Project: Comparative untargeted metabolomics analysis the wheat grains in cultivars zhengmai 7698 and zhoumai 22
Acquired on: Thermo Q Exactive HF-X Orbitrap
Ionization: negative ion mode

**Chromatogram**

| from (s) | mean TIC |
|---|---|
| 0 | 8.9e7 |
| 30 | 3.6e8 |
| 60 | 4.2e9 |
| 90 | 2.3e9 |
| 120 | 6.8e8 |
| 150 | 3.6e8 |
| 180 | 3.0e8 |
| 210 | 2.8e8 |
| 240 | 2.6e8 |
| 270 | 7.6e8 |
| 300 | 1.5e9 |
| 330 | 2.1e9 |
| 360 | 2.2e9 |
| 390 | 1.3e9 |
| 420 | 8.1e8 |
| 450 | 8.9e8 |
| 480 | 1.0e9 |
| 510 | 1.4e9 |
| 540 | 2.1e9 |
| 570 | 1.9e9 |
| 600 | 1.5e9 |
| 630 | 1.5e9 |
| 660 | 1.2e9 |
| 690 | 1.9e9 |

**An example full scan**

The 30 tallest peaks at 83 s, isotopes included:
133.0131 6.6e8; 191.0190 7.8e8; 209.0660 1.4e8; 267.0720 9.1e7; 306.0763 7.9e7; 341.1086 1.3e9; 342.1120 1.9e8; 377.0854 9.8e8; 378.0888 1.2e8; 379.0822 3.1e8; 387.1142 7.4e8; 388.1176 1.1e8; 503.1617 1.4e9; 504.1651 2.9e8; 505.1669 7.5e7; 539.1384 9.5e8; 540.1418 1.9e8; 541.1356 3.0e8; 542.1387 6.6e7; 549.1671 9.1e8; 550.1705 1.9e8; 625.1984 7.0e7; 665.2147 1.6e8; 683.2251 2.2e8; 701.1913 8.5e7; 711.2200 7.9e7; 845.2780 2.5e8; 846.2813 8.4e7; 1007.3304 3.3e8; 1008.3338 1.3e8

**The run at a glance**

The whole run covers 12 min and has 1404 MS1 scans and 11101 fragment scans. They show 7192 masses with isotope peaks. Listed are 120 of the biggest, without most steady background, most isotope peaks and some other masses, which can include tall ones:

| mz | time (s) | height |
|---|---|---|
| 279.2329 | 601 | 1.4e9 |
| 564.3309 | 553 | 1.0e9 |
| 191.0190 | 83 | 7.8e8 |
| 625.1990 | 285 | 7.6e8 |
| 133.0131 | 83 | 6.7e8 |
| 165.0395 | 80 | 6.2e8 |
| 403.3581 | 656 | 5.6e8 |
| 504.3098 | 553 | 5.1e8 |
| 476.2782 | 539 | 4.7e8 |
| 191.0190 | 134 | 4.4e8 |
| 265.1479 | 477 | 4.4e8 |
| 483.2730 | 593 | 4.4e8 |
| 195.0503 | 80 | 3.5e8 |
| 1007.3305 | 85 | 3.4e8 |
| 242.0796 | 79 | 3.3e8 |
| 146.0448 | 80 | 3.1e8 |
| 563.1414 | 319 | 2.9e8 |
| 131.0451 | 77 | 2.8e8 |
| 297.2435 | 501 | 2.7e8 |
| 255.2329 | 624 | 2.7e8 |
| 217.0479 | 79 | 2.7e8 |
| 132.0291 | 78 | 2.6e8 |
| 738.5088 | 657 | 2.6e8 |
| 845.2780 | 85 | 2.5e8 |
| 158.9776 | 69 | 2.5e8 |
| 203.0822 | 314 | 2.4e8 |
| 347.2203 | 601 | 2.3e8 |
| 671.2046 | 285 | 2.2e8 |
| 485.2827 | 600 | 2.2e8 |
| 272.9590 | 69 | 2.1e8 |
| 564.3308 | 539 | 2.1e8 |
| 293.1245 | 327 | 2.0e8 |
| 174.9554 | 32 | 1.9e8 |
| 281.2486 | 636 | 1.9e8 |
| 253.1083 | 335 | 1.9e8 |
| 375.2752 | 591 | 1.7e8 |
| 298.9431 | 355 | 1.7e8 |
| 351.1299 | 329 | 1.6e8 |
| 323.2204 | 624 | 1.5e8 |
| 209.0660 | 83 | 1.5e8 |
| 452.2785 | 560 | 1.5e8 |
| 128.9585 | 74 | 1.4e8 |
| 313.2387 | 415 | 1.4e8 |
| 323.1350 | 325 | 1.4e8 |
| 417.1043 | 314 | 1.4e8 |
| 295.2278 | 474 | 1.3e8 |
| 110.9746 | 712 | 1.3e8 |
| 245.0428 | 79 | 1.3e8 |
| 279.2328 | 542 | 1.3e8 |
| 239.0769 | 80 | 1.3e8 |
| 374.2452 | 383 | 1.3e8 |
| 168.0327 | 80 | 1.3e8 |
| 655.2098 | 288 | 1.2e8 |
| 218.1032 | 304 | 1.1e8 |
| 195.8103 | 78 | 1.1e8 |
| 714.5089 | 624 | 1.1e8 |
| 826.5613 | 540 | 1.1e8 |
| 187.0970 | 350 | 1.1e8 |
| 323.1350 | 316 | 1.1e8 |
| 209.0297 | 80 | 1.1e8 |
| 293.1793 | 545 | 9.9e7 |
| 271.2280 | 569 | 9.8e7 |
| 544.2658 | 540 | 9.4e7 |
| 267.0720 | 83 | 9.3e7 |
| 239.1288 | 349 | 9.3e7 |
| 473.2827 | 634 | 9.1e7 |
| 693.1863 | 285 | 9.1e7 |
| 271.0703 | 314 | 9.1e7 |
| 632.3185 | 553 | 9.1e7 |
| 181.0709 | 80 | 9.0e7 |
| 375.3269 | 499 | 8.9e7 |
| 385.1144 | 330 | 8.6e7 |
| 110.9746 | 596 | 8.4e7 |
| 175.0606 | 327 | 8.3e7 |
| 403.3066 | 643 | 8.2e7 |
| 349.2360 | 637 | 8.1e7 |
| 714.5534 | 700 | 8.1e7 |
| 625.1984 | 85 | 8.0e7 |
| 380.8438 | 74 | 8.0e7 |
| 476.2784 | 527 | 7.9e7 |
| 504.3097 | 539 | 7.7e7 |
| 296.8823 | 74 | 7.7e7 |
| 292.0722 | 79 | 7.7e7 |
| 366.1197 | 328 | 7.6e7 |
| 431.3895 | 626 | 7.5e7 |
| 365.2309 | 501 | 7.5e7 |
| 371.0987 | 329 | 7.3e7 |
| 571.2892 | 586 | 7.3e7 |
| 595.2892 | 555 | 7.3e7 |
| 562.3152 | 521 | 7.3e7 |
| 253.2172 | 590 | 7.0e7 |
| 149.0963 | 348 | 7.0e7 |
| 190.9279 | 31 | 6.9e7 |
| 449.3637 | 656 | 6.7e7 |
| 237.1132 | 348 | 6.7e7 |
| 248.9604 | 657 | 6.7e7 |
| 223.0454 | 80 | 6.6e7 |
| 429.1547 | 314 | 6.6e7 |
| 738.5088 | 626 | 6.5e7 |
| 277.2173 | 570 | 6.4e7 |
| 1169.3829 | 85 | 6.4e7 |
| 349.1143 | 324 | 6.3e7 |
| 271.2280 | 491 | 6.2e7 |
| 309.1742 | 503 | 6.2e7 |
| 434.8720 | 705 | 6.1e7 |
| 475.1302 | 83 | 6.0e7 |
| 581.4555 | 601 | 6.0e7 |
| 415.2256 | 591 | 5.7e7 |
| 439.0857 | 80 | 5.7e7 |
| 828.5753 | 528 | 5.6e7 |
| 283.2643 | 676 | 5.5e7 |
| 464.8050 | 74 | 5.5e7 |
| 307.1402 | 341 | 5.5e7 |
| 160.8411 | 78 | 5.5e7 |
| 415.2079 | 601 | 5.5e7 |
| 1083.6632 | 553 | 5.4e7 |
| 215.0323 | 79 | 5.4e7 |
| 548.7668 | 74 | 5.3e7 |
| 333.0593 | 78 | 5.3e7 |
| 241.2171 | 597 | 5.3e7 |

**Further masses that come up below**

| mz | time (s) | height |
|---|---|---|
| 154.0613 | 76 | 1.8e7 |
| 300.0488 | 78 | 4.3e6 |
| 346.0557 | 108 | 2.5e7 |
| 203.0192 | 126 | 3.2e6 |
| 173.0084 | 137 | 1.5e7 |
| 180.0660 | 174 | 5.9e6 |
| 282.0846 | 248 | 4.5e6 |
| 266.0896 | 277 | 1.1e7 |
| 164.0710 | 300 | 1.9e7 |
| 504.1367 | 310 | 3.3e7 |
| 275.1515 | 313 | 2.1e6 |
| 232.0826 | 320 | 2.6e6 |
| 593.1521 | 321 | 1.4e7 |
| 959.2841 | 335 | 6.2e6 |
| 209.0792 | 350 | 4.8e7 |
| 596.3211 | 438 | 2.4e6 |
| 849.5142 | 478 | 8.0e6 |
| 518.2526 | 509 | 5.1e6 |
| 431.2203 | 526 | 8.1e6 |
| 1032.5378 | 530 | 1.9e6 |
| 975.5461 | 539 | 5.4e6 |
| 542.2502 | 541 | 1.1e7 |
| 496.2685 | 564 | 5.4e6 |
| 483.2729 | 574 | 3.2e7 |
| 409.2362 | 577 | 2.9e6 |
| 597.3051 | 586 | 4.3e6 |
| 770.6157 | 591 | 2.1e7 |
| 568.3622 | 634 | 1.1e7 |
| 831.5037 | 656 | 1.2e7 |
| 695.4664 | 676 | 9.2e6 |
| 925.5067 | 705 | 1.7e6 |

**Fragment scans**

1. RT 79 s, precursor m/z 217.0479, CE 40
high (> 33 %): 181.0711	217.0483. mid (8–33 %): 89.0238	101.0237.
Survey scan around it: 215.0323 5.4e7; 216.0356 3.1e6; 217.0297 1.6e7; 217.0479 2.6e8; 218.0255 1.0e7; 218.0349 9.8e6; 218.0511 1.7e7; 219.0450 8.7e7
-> [M+Cl]- of C6H14O6; a weak lead is Mannitol, OCC(O)C(O)C(O)C(O)CO or something close to it. Class: Organooxygen compounds.
Peaks: 89.0238 C3H5O3-; 101.0237 C4H5O3-; 181.0711 C6H13O6- loss of HCl; 217.0483 C6H14ClO6- precursor

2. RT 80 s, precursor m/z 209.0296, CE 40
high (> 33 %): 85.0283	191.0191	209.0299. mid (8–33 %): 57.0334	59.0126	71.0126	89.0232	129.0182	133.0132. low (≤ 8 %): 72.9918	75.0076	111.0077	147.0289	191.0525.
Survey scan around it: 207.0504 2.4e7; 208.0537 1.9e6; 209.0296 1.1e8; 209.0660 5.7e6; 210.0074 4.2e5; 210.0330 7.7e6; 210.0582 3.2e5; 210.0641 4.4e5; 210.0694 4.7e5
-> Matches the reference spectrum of Mucic acid. Formula C6H10O8, ion [M-H]-, structure O=C(O)C(O)C(O)C(O)C(O)C(=O)O. Belongs to Organooxygen compounds.
Peaks: 57.0334 C3H5O-; 59.0126 C2H3O2- acetate or sugar cross-ring ion; 71.0126 C3H3O2-; 72.9918 C2HO3-; 75.0076 C2H3O3-; 85.0283 C4H5O2-; 89.0232 C3H5O3-; 129.0182 C5H5O4- loss of CH4O4; 133.0132 C4H5O5- (piece *C(O)C(O)C(O)C(=O)O); 147.0289 C5H7O5- loss of CH2O3; 191.0191 C6H7O7- loss of H2O; 209.0299 C6H9O8- precursor

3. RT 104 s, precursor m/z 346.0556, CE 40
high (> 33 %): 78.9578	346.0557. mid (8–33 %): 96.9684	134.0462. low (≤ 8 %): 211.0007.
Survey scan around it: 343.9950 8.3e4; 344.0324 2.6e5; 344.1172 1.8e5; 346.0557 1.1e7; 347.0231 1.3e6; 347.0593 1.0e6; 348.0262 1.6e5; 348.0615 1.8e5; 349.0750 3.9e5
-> [M-H]- of adenosine 5'-monophosphate (C10H14N5O7P); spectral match. Nc1ncnc2c1ncn2C1OC(COP(=O)(O)O)C(O)C1O The spectrum does not separate it from 3'-AMP (Nc1ncnc2c1ncn2C1OC(CO)C(OP(=O)(O)O)C1O). Class: Nucleosides, nucleotides, and analogues / Purine nucleotides.
Peaks: 78.9578 O3P-; 96.9684 H2O4P-; 134.0462 C5H4N5-; 211.0007 C6H4N4O3P-; 346.0557 C10H13N5O7P- precursor

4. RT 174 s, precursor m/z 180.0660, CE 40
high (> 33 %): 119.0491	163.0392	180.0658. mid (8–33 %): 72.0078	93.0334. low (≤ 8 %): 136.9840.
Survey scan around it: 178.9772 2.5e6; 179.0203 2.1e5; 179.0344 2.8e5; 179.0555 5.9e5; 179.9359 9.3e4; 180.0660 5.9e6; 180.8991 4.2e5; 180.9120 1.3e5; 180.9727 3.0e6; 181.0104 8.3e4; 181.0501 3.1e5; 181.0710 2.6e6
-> Level 2: Tyrosine | C9H11NO3 | [M-H]- | NC(Cc1ccc(O)cc1)C(=O)O Ambiguous: 3-Hydroxyphenylalanine (NC(Cc1cccc(O)c1)C(=O)O) fits too. Compound class: Organic acids and derivatives / Carboxylic acids and derivatives.
Peaks: 72.0078 C2H2NO2-; 93.0334 C6H5O- loss of C3H5NO2; 119.0491 C8H7O- loss of CH3NO2; 163.0392 C9H7O3- loss of NH3; 180.0658 C9H10NO3- precursor

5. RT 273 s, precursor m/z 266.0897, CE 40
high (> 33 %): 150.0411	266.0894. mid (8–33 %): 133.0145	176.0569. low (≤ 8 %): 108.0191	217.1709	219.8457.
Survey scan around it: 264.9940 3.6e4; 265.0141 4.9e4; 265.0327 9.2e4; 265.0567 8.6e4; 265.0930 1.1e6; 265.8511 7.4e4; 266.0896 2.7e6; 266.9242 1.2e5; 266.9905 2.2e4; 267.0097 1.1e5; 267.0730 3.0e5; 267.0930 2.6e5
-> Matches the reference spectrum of 2'-Deoxyguanosine. Formula C10H13N5O4, ion [M-H]-, structure N=c1nc(O)c2ncn(C3CC(O)C(CO)O3)c2[nH]1. A positional isomer or stereoisomer could give the same spectrum. Class: Purine nucleosides.
Peaks: 108.0191 C4H2N3O-; 150.0411 C5H4N5O- (piece *n1cnc2c(O)nc(=N)[nH]c21); 176.0569 C7H6N5O- loss of C3H6O3; 266.0894 C10H12N5O4- precursor

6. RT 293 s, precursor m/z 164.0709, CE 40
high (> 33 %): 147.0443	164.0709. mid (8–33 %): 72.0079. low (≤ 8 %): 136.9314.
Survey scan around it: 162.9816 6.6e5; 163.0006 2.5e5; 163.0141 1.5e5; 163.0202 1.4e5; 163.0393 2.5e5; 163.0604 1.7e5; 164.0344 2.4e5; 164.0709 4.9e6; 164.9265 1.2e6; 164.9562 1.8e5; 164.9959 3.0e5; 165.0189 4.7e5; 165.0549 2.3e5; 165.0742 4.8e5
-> Best structure, with high confidence: Phenylalanine, NC(Cc1ccccc1)C(=O)O (C9H11NO2, [M-H]-). Class: Carboxylic acids and derivatives.
Chance of each structure for C9H11NO2 [M-H]-: Phenylalanine, NC(Cc1ccccc1)C(=O)O: 0.97; not listed: 0.03
Peaks: 72.0079 C2H2NO2- loss of C7H8; 147.0443 C9H7O2- loss of NH3; 164.0709 C9H10NO2- precursor

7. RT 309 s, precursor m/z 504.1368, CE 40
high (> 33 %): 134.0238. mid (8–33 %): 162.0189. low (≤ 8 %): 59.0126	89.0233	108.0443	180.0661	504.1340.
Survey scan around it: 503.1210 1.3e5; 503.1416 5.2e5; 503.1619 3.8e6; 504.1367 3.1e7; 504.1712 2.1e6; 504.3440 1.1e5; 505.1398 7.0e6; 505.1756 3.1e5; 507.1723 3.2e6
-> [M-H]- of C20H27NO14: DIBOA + O-Hex-Hex, O=C1C(OC2OC(CO)C(OC3OC(CO)C(O)C(O)C3O)C(O)C2O)Oc2ccccc2N1O, or an isomer much like it. Class: Benzoxazines.
Chance of each structure for C20H27NO14 [M-H]-: DIBOA + O-Hex-Hex, O=C1C(OC2OC(CO)C(OC3OC(CO)C(O)C(O)C3O)C(O)C2O)Oc2ccccc2N1O: 0.13; O=C1C(OC2OC(CO)C(O)C(OC3OC(CO)C(O)C(O)C3O)C2O)Oc2ccccc2N1O (in silico): 0.06; not listed: 0.81
Peaks: 59.0126 C2H3O2-; 89.0233 C3H5O3-; 108.0443 C6H6NO-; 134.0238 C7H4NO2-; 180.0661 C9H10NO3-; 504.1340 C20H26NO14- precursor

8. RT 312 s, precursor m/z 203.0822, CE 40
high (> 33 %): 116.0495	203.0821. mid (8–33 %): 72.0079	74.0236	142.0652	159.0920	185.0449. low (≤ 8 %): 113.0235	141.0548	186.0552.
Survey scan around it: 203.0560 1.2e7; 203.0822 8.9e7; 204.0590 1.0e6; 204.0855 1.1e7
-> Tryptophan, C11H12N2O2, [M-H]-, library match (level 2). SMILES NC(Cc1c[nH]c2ccccc12)C(=O)O. Compound class: Organoheterocyclic compounds / Indoles and derivatives.
Peaks: 72.0079 C2H2NO2-; 74.0236 C2H4NO2- glycinate; 116.0495 C8H6N- (piece *c1c[nH]c2ccccc12); 142.0652 C10H8N- loss of CH3NO2; 159.0920 C10H11N2- loss of CO2; 186.0552 C11H8NO2- loss of NH3; 203.0821 C11H11N2O2- precursor

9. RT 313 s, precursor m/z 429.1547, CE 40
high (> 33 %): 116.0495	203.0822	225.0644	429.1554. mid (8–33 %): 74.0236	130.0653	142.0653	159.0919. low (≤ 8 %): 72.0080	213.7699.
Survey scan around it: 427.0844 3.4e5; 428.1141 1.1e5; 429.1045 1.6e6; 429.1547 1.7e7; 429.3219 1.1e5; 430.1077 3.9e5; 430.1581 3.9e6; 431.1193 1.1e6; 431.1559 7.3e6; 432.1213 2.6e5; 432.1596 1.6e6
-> Appears at about the same time as scan 8, and the two masses fit one molecule, C11H12N2O2, as [M-H]- there and [2M+Na-2H]- here. C11H12N2O2, seen as [2M+Na-2H]-. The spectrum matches Tryptophan, c1ccc2[nH]cc(CC(N)C(=O)O)c2c1 (MSI level 2). Class: Organoheterocyclic compounds / Indoles and derivatives.
Peaks: 72.0080 C2H2NO2-; 74.0236 C2H4NO2- glycinate; 116.0495 C8H6N- (piece *c1c[nH]c2ccccc12); 130.0653 C9H8N- (piece *Cc1c[nH]c2ccccc12); 142.0653 C10H8N-; 159.0919 C10H11N2- (piece *C(N)Cc1c[nH]c2ccccc12); 225.0644 C13H9N2O2-; 429.1554 C22H22N4NaO4- precursor

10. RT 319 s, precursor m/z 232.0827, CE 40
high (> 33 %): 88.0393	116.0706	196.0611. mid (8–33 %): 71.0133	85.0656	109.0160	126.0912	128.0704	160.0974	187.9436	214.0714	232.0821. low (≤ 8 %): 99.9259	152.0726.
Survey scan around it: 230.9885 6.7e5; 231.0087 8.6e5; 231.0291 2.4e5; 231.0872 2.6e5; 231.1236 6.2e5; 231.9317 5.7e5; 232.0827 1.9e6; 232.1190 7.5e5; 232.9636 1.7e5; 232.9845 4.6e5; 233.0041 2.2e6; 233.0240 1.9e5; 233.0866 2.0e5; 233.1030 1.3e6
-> Likely CC(C)C(NC(=O)C(O)CC(=O)O)C(=O)O (C9H15NO6, [M-H]-). Class: Carboxylic acids and derivatives.
Chance of each structure for C9H15NO6 [M-H]-: CC(C)C(NC(=O)C(O)CC(=O)O)C(=O)O: 0.73; not listed: 0.27
Peaks: 71.0133 C3H3O2-; 85.0656 C5H9O-; 88.0393 C3H6NO2-; 109.0160 C5H3NO2-•; 116.0706 C5H10NO2- (piece *NC(C(=O)O)C(C)C); 126.0912 C7H12NO-; 128.0704 C6H10NO2-; 160.0974 C7H14NO3- loss of C2O3; 214.0714 C9H12NO5- loss of H2O; 232.0821 C9H14NO6- precursor

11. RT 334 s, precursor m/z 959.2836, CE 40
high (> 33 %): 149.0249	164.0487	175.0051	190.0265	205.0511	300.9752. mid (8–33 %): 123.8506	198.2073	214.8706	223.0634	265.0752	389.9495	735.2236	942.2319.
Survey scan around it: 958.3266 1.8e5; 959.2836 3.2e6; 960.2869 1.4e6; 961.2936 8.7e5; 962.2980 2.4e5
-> [M-H]- of C45H52O23; a weak lead is COc1cc(C=CC(=O)OCC2OC(OC3(CO)OC(COC(=O)C=Cc4cc(OC)c(O)c(OC)c4)C(O)C3OC(=O)C=Cc3cc(OC)c(O)c(OC)c3)C(O)C(O)C2O)cc(OC)c1O or something close to it.

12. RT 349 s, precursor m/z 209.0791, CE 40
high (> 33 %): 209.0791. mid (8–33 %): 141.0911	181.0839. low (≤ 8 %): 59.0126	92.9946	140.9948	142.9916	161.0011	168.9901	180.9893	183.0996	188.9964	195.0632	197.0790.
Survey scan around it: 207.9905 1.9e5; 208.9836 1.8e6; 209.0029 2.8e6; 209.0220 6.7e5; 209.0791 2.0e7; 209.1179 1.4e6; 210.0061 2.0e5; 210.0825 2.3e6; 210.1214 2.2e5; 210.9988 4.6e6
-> Likely Azelaic acid, O=C(O)CCCCCCCC(=O)O (C9H16O4, [M+Na-2H]-). Class: Fatty Acyls. Another ion of the same compound would help confirm this.
Peaks: 59.0126 C2H3O2- acetate or sugar cross-ring ion; 92.9946 C3H2NaO2-; 141.0911 C8H13O2- (piece *CCCCCCCC(=O)O); 181.0839 C8H14NaO3- loss of CO; 195.0632 C8H12NaO4- loss of CH2; 209.0791 C9H14NaO4- precursor

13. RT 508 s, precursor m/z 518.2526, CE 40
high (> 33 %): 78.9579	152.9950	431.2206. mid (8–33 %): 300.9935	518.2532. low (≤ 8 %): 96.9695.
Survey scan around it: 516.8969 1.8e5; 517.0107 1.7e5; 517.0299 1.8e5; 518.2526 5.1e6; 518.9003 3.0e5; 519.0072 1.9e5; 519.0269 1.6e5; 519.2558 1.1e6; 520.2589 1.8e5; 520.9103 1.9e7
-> [M-H]- of LPS 18:3, C24H42NO9P.
Peaks: 78.9579 O3P-; 96.9695 H2O4P-; 152.9950 C3H6O5P-; 518.2532 C24H41NO9P- precursor

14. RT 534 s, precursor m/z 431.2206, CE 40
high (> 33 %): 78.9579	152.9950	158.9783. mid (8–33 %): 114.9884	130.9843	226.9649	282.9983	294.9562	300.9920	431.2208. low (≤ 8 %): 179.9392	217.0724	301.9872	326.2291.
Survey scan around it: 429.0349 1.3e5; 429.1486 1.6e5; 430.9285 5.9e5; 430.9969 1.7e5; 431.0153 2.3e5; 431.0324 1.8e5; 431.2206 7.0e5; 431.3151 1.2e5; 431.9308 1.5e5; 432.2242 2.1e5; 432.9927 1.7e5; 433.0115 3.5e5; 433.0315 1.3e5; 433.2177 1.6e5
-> [M-H]- of LPA 18:3, C21H37O7P. This scan alone may not settle the call. The spectrum may be mixed.
Peaks: 78.9579 O3P-; 152.9950 C3H6O5P-; 431.2208 C21H36O7P- precursor

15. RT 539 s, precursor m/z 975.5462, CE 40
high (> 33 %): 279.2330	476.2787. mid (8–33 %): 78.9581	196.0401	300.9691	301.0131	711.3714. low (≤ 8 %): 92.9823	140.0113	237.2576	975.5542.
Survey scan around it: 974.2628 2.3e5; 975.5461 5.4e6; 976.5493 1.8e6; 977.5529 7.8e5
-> Tentatively the lipid PI 36:2 (C45H83O13P, [M+CF3COO]-). Another ion of the same compound would help confirm this.
Peaks: 78.9581 O3P-; 237.2576 C17H33-; 279.2330 C15H32FO3-

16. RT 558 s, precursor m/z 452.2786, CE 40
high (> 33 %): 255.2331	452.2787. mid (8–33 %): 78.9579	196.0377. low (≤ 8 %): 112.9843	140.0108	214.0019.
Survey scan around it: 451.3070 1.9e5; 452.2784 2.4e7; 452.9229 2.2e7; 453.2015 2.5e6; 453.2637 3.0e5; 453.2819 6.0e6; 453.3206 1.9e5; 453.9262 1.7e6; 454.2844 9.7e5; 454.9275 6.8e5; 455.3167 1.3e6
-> Lipid LPE 16:0 (C21H44NO7P, [M-H]-), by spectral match. Class: lysophosphatidylethanolamine.
Peaks: 78.9579 O3P-; 140.0108 C2H7NO4P-; 452.2787 C21H43NO7P- precursor

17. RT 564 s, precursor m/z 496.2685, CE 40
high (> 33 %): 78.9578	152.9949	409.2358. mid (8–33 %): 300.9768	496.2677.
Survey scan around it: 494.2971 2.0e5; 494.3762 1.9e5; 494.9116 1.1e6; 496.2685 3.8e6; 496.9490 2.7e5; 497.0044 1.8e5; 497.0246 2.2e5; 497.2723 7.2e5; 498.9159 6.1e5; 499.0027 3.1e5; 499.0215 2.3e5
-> Likely the lipid LPS 16:0 (C22H44NO9P, [M-H]-).
Peaks: 78.9578 O3P-; 152.9949 C3H6O5P-; 496.2677 C22H43NO9P- precursor

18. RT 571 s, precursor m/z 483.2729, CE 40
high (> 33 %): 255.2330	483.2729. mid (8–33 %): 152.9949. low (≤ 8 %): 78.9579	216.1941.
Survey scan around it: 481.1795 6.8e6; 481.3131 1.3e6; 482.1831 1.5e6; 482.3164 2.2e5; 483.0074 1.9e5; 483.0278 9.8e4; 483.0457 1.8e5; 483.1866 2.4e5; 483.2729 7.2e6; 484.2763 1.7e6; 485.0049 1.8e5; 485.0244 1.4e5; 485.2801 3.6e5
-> Lipid: LPG 16:0 (C22H45O9P, [M-H]-). Branching and the place of the chain on the backbone are not determined.
Peaks: 78.9579 O3P-; 152.9949 C3H6O5P-; 483.2729 C22H44O9P- precursor

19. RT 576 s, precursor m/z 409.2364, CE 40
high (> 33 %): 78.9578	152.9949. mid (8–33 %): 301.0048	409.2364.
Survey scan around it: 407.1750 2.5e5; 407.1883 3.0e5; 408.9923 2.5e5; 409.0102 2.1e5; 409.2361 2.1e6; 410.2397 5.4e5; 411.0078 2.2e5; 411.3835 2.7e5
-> Likely the lipid LPA 16:0 (C19H39O7P, [M-H]-).
Peaks: 78.9578 O3P-; 152.9949 C3H6O5P-; 409.2364 C19H38O7P- precursor

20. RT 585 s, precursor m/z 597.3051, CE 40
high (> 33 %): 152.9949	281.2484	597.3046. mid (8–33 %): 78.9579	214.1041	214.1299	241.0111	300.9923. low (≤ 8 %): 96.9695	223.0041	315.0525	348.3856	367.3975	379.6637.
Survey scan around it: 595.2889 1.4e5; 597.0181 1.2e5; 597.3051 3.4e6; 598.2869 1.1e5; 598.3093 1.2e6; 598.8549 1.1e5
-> Level 3: LPI 18:1 | C27H51O12P | [M-H]-.
Peaks: 78.9579 O3P-; 96.9695 H2O4P-; 152.9949 C3H6O5P-; 241.0111 C6H10O8P-; 597.3046 C27H50O12P- precursor

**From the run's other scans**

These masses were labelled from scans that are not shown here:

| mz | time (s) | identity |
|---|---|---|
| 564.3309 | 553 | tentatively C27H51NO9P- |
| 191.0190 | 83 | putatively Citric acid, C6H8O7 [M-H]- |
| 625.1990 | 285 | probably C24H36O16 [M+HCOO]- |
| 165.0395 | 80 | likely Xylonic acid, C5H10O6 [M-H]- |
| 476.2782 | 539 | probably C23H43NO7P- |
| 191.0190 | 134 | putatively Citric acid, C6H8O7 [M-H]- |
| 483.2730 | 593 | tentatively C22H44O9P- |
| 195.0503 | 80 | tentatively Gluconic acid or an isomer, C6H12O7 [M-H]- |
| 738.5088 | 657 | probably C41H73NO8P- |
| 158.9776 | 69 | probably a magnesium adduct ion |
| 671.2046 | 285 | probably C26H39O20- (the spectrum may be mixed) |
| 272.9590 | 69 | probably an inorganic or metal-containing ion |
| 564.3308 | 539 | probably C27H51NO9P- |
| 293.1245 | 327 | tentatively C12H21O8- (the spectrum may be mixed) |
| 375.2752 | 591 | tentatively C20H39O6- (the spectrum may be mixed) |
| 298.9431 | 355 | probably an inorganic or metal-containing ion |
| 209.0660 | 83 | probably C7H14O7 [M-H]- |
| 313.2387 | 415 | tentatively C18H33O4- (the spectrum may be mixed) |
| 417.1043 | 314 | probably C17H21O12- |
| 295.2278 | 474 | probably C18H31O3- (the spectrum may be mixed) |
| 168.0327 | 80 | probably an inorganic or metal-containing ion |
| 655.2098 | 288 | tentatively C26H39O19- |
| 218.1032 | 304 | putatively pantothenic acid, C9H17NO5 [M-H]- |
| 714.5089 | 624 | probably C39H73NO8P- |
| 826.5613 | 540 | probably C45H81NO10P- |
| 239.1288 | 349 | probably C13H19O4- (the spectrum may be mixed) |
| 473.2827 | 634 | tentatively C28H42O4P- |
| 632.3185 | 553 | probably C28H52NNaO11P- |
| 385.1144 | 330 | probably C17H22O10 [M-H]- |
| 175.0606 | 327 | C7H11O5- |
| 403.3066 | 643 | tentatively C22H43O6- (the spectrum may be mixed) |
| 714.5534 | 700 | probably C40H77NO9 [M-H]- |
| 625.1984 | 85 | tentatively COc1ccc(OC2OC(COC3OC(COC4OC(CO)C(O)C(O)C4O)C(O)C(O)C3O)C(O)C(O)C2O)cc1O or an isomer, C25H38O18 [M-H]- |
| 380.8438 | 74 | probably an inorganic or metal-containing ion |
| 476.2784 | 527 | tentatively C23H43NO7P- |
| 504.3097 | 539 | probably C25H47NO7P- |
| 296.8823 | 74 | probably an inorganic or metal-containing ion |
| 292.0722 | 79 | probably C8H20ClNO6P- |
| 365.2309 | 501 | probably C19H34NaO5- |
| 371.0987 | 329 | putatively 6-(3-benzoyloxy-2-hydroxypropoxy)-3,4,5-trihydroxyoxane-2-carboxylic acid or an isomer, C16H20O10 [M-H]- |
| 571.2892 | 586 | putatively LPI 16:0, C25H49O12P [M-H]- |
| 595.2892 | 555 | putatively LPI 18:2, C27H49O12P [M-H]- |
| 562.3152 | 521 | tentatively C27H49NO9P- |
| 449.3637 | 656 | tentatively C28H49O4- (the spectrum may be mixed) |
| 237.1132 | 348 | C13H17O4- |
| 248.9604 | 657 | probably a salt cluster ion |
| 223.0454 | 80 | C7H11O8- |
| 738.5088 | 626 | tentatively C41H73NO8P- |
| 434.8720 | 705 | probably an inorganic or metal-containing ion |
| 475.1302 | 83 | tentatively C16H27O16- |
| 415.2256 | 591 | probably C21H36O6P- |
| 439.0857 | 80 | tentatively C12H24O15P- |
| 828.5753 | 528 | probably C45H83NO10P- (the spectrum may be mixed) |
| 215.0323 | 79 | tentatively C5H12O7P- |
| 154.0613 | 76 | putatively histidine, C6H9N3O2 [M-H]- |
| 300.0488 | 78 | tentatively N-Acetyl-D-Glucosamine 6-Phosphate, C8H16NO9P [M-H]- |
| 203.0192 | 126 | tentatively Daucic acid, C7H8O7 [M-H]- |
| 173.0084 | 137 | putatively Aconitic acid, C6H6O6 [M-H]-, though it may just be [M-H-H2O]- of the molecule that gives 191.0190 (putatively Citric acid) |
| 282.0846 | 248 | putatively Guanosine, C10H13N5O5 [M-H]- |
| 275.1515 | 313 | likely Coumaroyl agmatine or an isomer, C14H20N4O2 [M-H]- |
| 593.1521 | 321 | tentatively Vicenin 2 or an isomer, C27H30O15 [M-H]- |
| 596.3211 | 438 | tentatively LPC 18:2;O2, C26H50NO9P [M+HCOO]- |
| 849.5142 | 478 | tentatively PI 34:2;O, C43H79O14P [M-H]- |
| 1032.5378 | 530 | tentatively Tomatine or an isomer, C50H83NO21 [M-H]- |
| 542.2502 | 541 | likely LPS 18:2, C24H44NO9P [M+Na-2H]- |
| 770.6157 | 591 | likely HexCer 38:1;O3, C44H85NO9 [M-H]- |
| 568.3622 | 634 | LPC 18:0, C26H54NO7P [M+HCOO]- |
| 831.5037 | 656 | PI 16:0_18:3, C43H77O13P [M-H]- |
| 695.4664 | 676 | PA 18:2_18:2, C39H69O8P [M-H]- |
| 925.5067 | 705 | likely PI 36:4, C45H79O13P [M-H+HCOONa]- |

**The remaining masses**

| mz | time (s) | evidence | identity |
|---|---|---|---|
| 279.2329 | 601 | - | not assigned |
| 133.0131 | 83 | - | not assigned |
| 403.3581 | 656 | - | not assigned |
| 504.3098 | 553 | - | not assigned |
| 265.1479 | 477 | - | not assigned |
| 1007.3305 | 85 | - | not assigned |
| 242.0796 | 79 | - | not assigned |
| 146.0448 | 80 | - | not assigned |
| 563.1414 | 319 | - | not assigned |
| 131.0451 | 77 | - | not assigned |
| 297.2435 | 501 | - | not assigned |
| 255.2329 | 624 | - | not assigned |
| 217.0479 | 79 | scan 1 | tentatively Mannitol or an isomer, C6H14O6 [M+Cl]- |
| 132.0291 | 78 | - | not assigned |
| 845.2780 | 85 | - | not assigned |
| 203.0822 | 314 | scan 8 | putatively Tryptophan, C11H12N2O2 [M-H]- |
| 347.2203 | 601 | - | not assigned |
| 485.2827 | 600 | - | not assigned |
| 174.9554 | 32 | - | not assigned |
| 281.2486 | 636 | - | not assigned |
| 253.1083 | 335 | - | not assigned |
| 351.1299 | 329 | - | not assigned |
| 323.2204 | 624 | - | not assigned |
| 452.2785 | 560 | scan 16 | putatively LPE 16:0, C21H44NO7P [M-H]- |
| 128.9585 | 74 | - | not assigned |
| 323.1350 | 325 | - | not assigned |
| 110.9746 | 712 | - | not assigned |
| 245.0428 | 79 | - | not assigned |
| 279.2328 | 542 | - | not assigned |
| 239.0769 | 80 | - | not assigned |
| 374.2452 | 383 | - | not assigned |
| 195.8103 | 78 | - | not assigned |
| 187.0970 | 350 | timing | probably [M-H]- of the molecule that gives 209.0792 (likely Azelaic acid) |
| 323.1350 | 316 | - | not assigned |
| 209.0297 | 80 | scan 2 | putatively Mucic acid, C6H10O8 [M-H]- |
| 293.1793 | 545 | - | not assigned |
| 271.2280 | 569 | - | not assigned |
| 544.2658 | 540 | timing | probably [M-H+HCOONa]- of the molecule that gives 476.2782 (C23H44NO7P) |
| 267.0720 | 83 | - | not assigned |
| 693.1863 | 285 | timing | probably [M+HCOO+HCOONa]- of the molecule that gives 625.1990 (C24H36O16) |
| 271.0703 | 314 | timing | probably [M-H+HCOONa]- of the molecule that gives 203.0822 (putatively Tryptophan) |
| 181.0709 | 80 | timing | probably [M-H]- of the molecule that gives 217.0479 (tentatively Mannitol or an isomer) |
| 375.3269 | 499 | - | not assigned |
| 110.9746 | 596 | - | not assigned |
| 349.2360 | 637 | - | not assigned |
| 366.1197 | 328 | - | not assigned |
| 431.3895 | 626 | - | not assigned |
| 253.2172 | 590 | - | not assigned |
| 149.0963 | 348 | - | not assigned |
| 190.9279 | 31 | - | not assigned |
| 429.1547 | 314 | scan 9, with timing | probably [2M+Na-2H]- of the molecule that gives 203.0822 (putatively Tryptophan) |
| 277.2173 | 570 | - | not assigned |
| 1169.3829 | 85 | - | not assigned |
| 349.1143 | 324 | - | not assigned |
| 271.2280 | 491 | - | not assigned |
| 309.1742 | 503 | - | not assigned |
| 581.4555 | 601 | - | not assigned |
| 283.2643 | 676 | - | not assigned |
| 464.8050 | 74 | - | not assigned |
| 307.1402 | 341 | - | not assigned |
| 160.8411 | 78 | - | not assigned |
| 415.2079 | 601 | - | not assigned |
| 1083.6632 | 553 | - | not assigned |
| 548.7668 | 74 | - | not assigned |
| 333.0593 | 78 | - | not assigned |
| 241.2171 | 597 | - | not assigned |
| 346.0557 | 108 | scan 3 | putatively adenosine 5'-monophosphate or an isomer, C10H14N5O7P [M-H]- |
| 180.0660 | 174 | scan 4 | putatively Tyrosine or an isomer, C9H11NO3 [M-H]- |
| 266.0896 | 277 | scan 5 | putatively 2'-Deoxyguanosine, C10H13N5O4 [M-H]- |
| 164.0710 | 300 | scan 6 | Phenylalanine, C9H11NO2 [M-H]- |
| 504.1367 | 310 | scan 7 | DIBOA + O-Hex-Hex or an isomer, C20H27NO14 [M-H]- |
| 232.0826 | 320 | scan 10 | likely CC(C)C(NC(=O)C(O)CC(=O)O)C(=O)O, C9H15NO6 [M-H]- |
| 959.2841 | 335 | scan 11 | tentatively COc1cc(C=CC(=O)OCC2OC(OC3(CO)OC(COC(=O)C=Cc4cc(OC)c(O)c(OC)c4)C(O)C3OC(=O)C=Cc3cc(OC)c(O)c(OC)c3)C(O)C(O)C2O)cc(OC)c1O or an isomer, C45H52O23 [M-H]- |
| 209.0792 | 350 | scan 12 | likely Azelaic acid, C9H16O4 [M+Na-2H]- |
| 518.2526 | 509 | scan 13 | LPS 18:3, C24H42NO9P [M-H]- |
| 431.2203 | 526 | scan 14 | likely LPA 18:3, C21H37O7P [M-H]- (the spectrum may be mixed) |
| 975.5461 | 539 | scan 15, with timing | tentatively PI 36:2, C45H83O13P [M+CF3COO]-, though it may just be [2M+Na-2H]- of the molecule that gives 476.2782 (C23H44NO7P) |
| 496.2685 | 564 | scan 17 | likely LPS 16:0, C22H44NO9P [M-H]- |
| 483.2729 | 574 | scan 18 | LPG 16:0, C22H45O9P [M-H]- |
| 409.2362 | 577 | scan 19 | likely LPA 16:0, C19H39O7P [M-H]- |
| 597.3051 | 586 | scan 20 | LPI 18:1, C27H51O12P [M-H]- |

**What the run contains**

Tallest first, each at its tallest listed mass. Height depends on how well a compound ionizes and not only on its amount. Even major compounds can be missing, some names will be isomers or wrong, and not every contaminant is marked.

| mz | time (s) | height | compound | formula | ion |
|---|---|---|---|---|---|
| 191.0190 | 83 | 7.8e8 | putatively Citric acid | C6H8O7 | [M-H]- |
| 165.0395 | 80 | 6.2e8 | likely Xylonic acid | C5H10O6 | [M-H]- |
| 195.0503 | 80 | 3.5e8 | tentatively Gluconic acid or an isomer | C6H12O7 | [M-H]- |
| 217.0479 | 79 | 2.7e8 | tentatively Mannitol or an isomer | C6H14O6 | [M+Cl]- |
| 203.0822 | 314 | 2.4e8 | putatively Tryptophan | C11H12N2O2 | [M-H]- |
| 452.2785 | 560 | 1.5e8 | putatively LPE 16:0 | C21H44NO7P | [M-H]- |
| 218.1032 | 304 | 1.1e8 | putatively pantothenic acid | C9H17NO5 | [M-H]- |
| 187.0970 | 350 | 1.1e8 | likely Azelaic acid | C9H16O4 | probably [M-H]- |
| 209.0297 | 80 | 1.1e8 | putatively Mucic acid | C6H10O8 | [M-H]- |
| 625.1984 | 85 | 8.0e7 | tentatively COc1ccc(OC2OC(COC3OC(COC4OC(CO)C(O)C(O)C4O)C(O)C(O)C3O)C(O)C(O)C2O)cc1O or an isomer | C25H38O18 | [M-H]- |
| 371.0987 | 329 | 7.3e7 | putatively 6-(3-benzoyloxy-2-hydroxypropoxy)-3,4,5-trihydroxyoxane-2-carboxylic acid or an isomer | C16H20O10 | [M-H]- |
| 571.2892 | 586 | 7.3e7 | putatively LPI 16:0 | C25H49O12P | [M-H]- |
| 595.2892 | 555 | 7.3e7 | putatively LPI 18:2 | C27H49O12P | [M-H]- |
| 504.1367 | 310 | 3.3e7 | DIBOA + O-Hex-Hex or an isomer | C20H27NO14 | [M-H]- |
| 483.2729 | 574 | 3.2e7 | LPG 16:0 | C22H45O9P | [M-H]- |
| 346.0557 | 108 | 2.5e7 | putatively adenosine 5'-monophosphate or an isomer | C10H14N5O7P | [M-H]- |
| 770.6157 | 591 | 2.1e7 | likely HexCer 38:1;O3 | C44H85NO9 | [M-H]- |
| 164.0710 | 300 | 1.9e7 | Phenylalanine | C9H11NO2 | [M-H]- |
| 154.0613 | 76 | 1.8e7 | putatively histidine | C6H9N3O2 | [M-H]- |
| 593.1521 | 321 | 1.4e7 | tentatively Vicenin 2 or an isomer | C27H30O15 | [M-H]- |
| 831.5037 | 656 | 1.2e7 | PI 16:0_18:3 | C43H77O13P | [M-H]- |
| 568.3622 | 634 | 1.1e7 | LPC 18:0 | C26H54NO7P | [M+HCOO]- |
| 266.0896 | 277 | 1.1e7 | putatively 2'-Deoxyguanosine | C10H13N5O4 | [M-H]- |
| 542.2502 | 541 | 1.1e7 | likely LPS 18:2 | C24H44NO9P | [M+Na-2H]- |
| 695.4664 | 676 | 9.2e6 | PA 18:2_18:2 | C39H69O8P | [M-H]- |
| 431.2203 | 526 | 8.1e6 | likely LPA 18:3 (the spectrum may be mixed) | C21H37O7P | [M-H]- |
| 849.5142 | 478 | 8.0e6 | tentatively PI 34:2;O | C43H79O14P | [M-H]- |
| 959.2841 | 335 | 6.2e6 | tentatively COc1cc(C=CC(=O)OCC2OC(OC3(CO)OC(COC(=O)C=Cc4cc(OC)c(O)c(OC)c4)C(O)C3OC(=O)C=Cc3cc(OC)c(O)c(OC)c3)C(O)C(O)C2O)cc(OC)c1O or an isomer | C45H52O23 | [M-H]- |
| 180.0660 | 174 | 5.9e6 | putatively Tyrosine or an isomer | C9H11NO3 | [M-H]- |
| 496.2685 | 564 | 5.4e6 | likely LPS 16:0 | C22H44NO9P | [M-H]- |
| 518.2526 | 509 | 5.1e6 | LPS 18:3 | C24H42NO9P | [M-H]- |
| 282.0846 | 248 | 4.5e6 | putatively Guanosine | C10H13N5O5 | [M-H]- |
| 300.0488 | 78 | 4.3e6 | tentatively N-Acetyl-D-Glucosamine 6-Phosphate | C8H16NO9P | [M-H]- |
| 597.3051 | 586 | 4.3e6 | LPI 18:1 | C27H51O12P | [M-H]- |
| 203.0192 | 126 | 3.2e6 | tentatively Daucic acid | C7H8O7 | [M-H]- |
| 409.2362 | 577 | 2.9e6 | likely LPA 16:0 | C19H39O7P | [M-H]- |
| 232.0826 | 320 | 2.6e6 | likely CC(C)C(NC(=O)C(O)CC(=O)O)C(=O)O | C9H15NO6 | [M-H]- |
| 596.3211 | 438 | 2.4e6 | tentatively LPC 18:2;O2 | C26H50NO9P | [M+HCOO]- |
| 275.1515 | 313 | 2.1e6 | likely Coumaroyl agmatine or an isomer | C14H20N4O2 | [M-H]- |
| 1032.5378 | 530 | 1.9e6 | tentatively Tomatine or an isomer | C50H83NO21 | [M-H]- |
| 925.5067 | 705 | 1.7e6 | likely PI 36:4 | C45H79O13P | [M-H+HCOONa]- |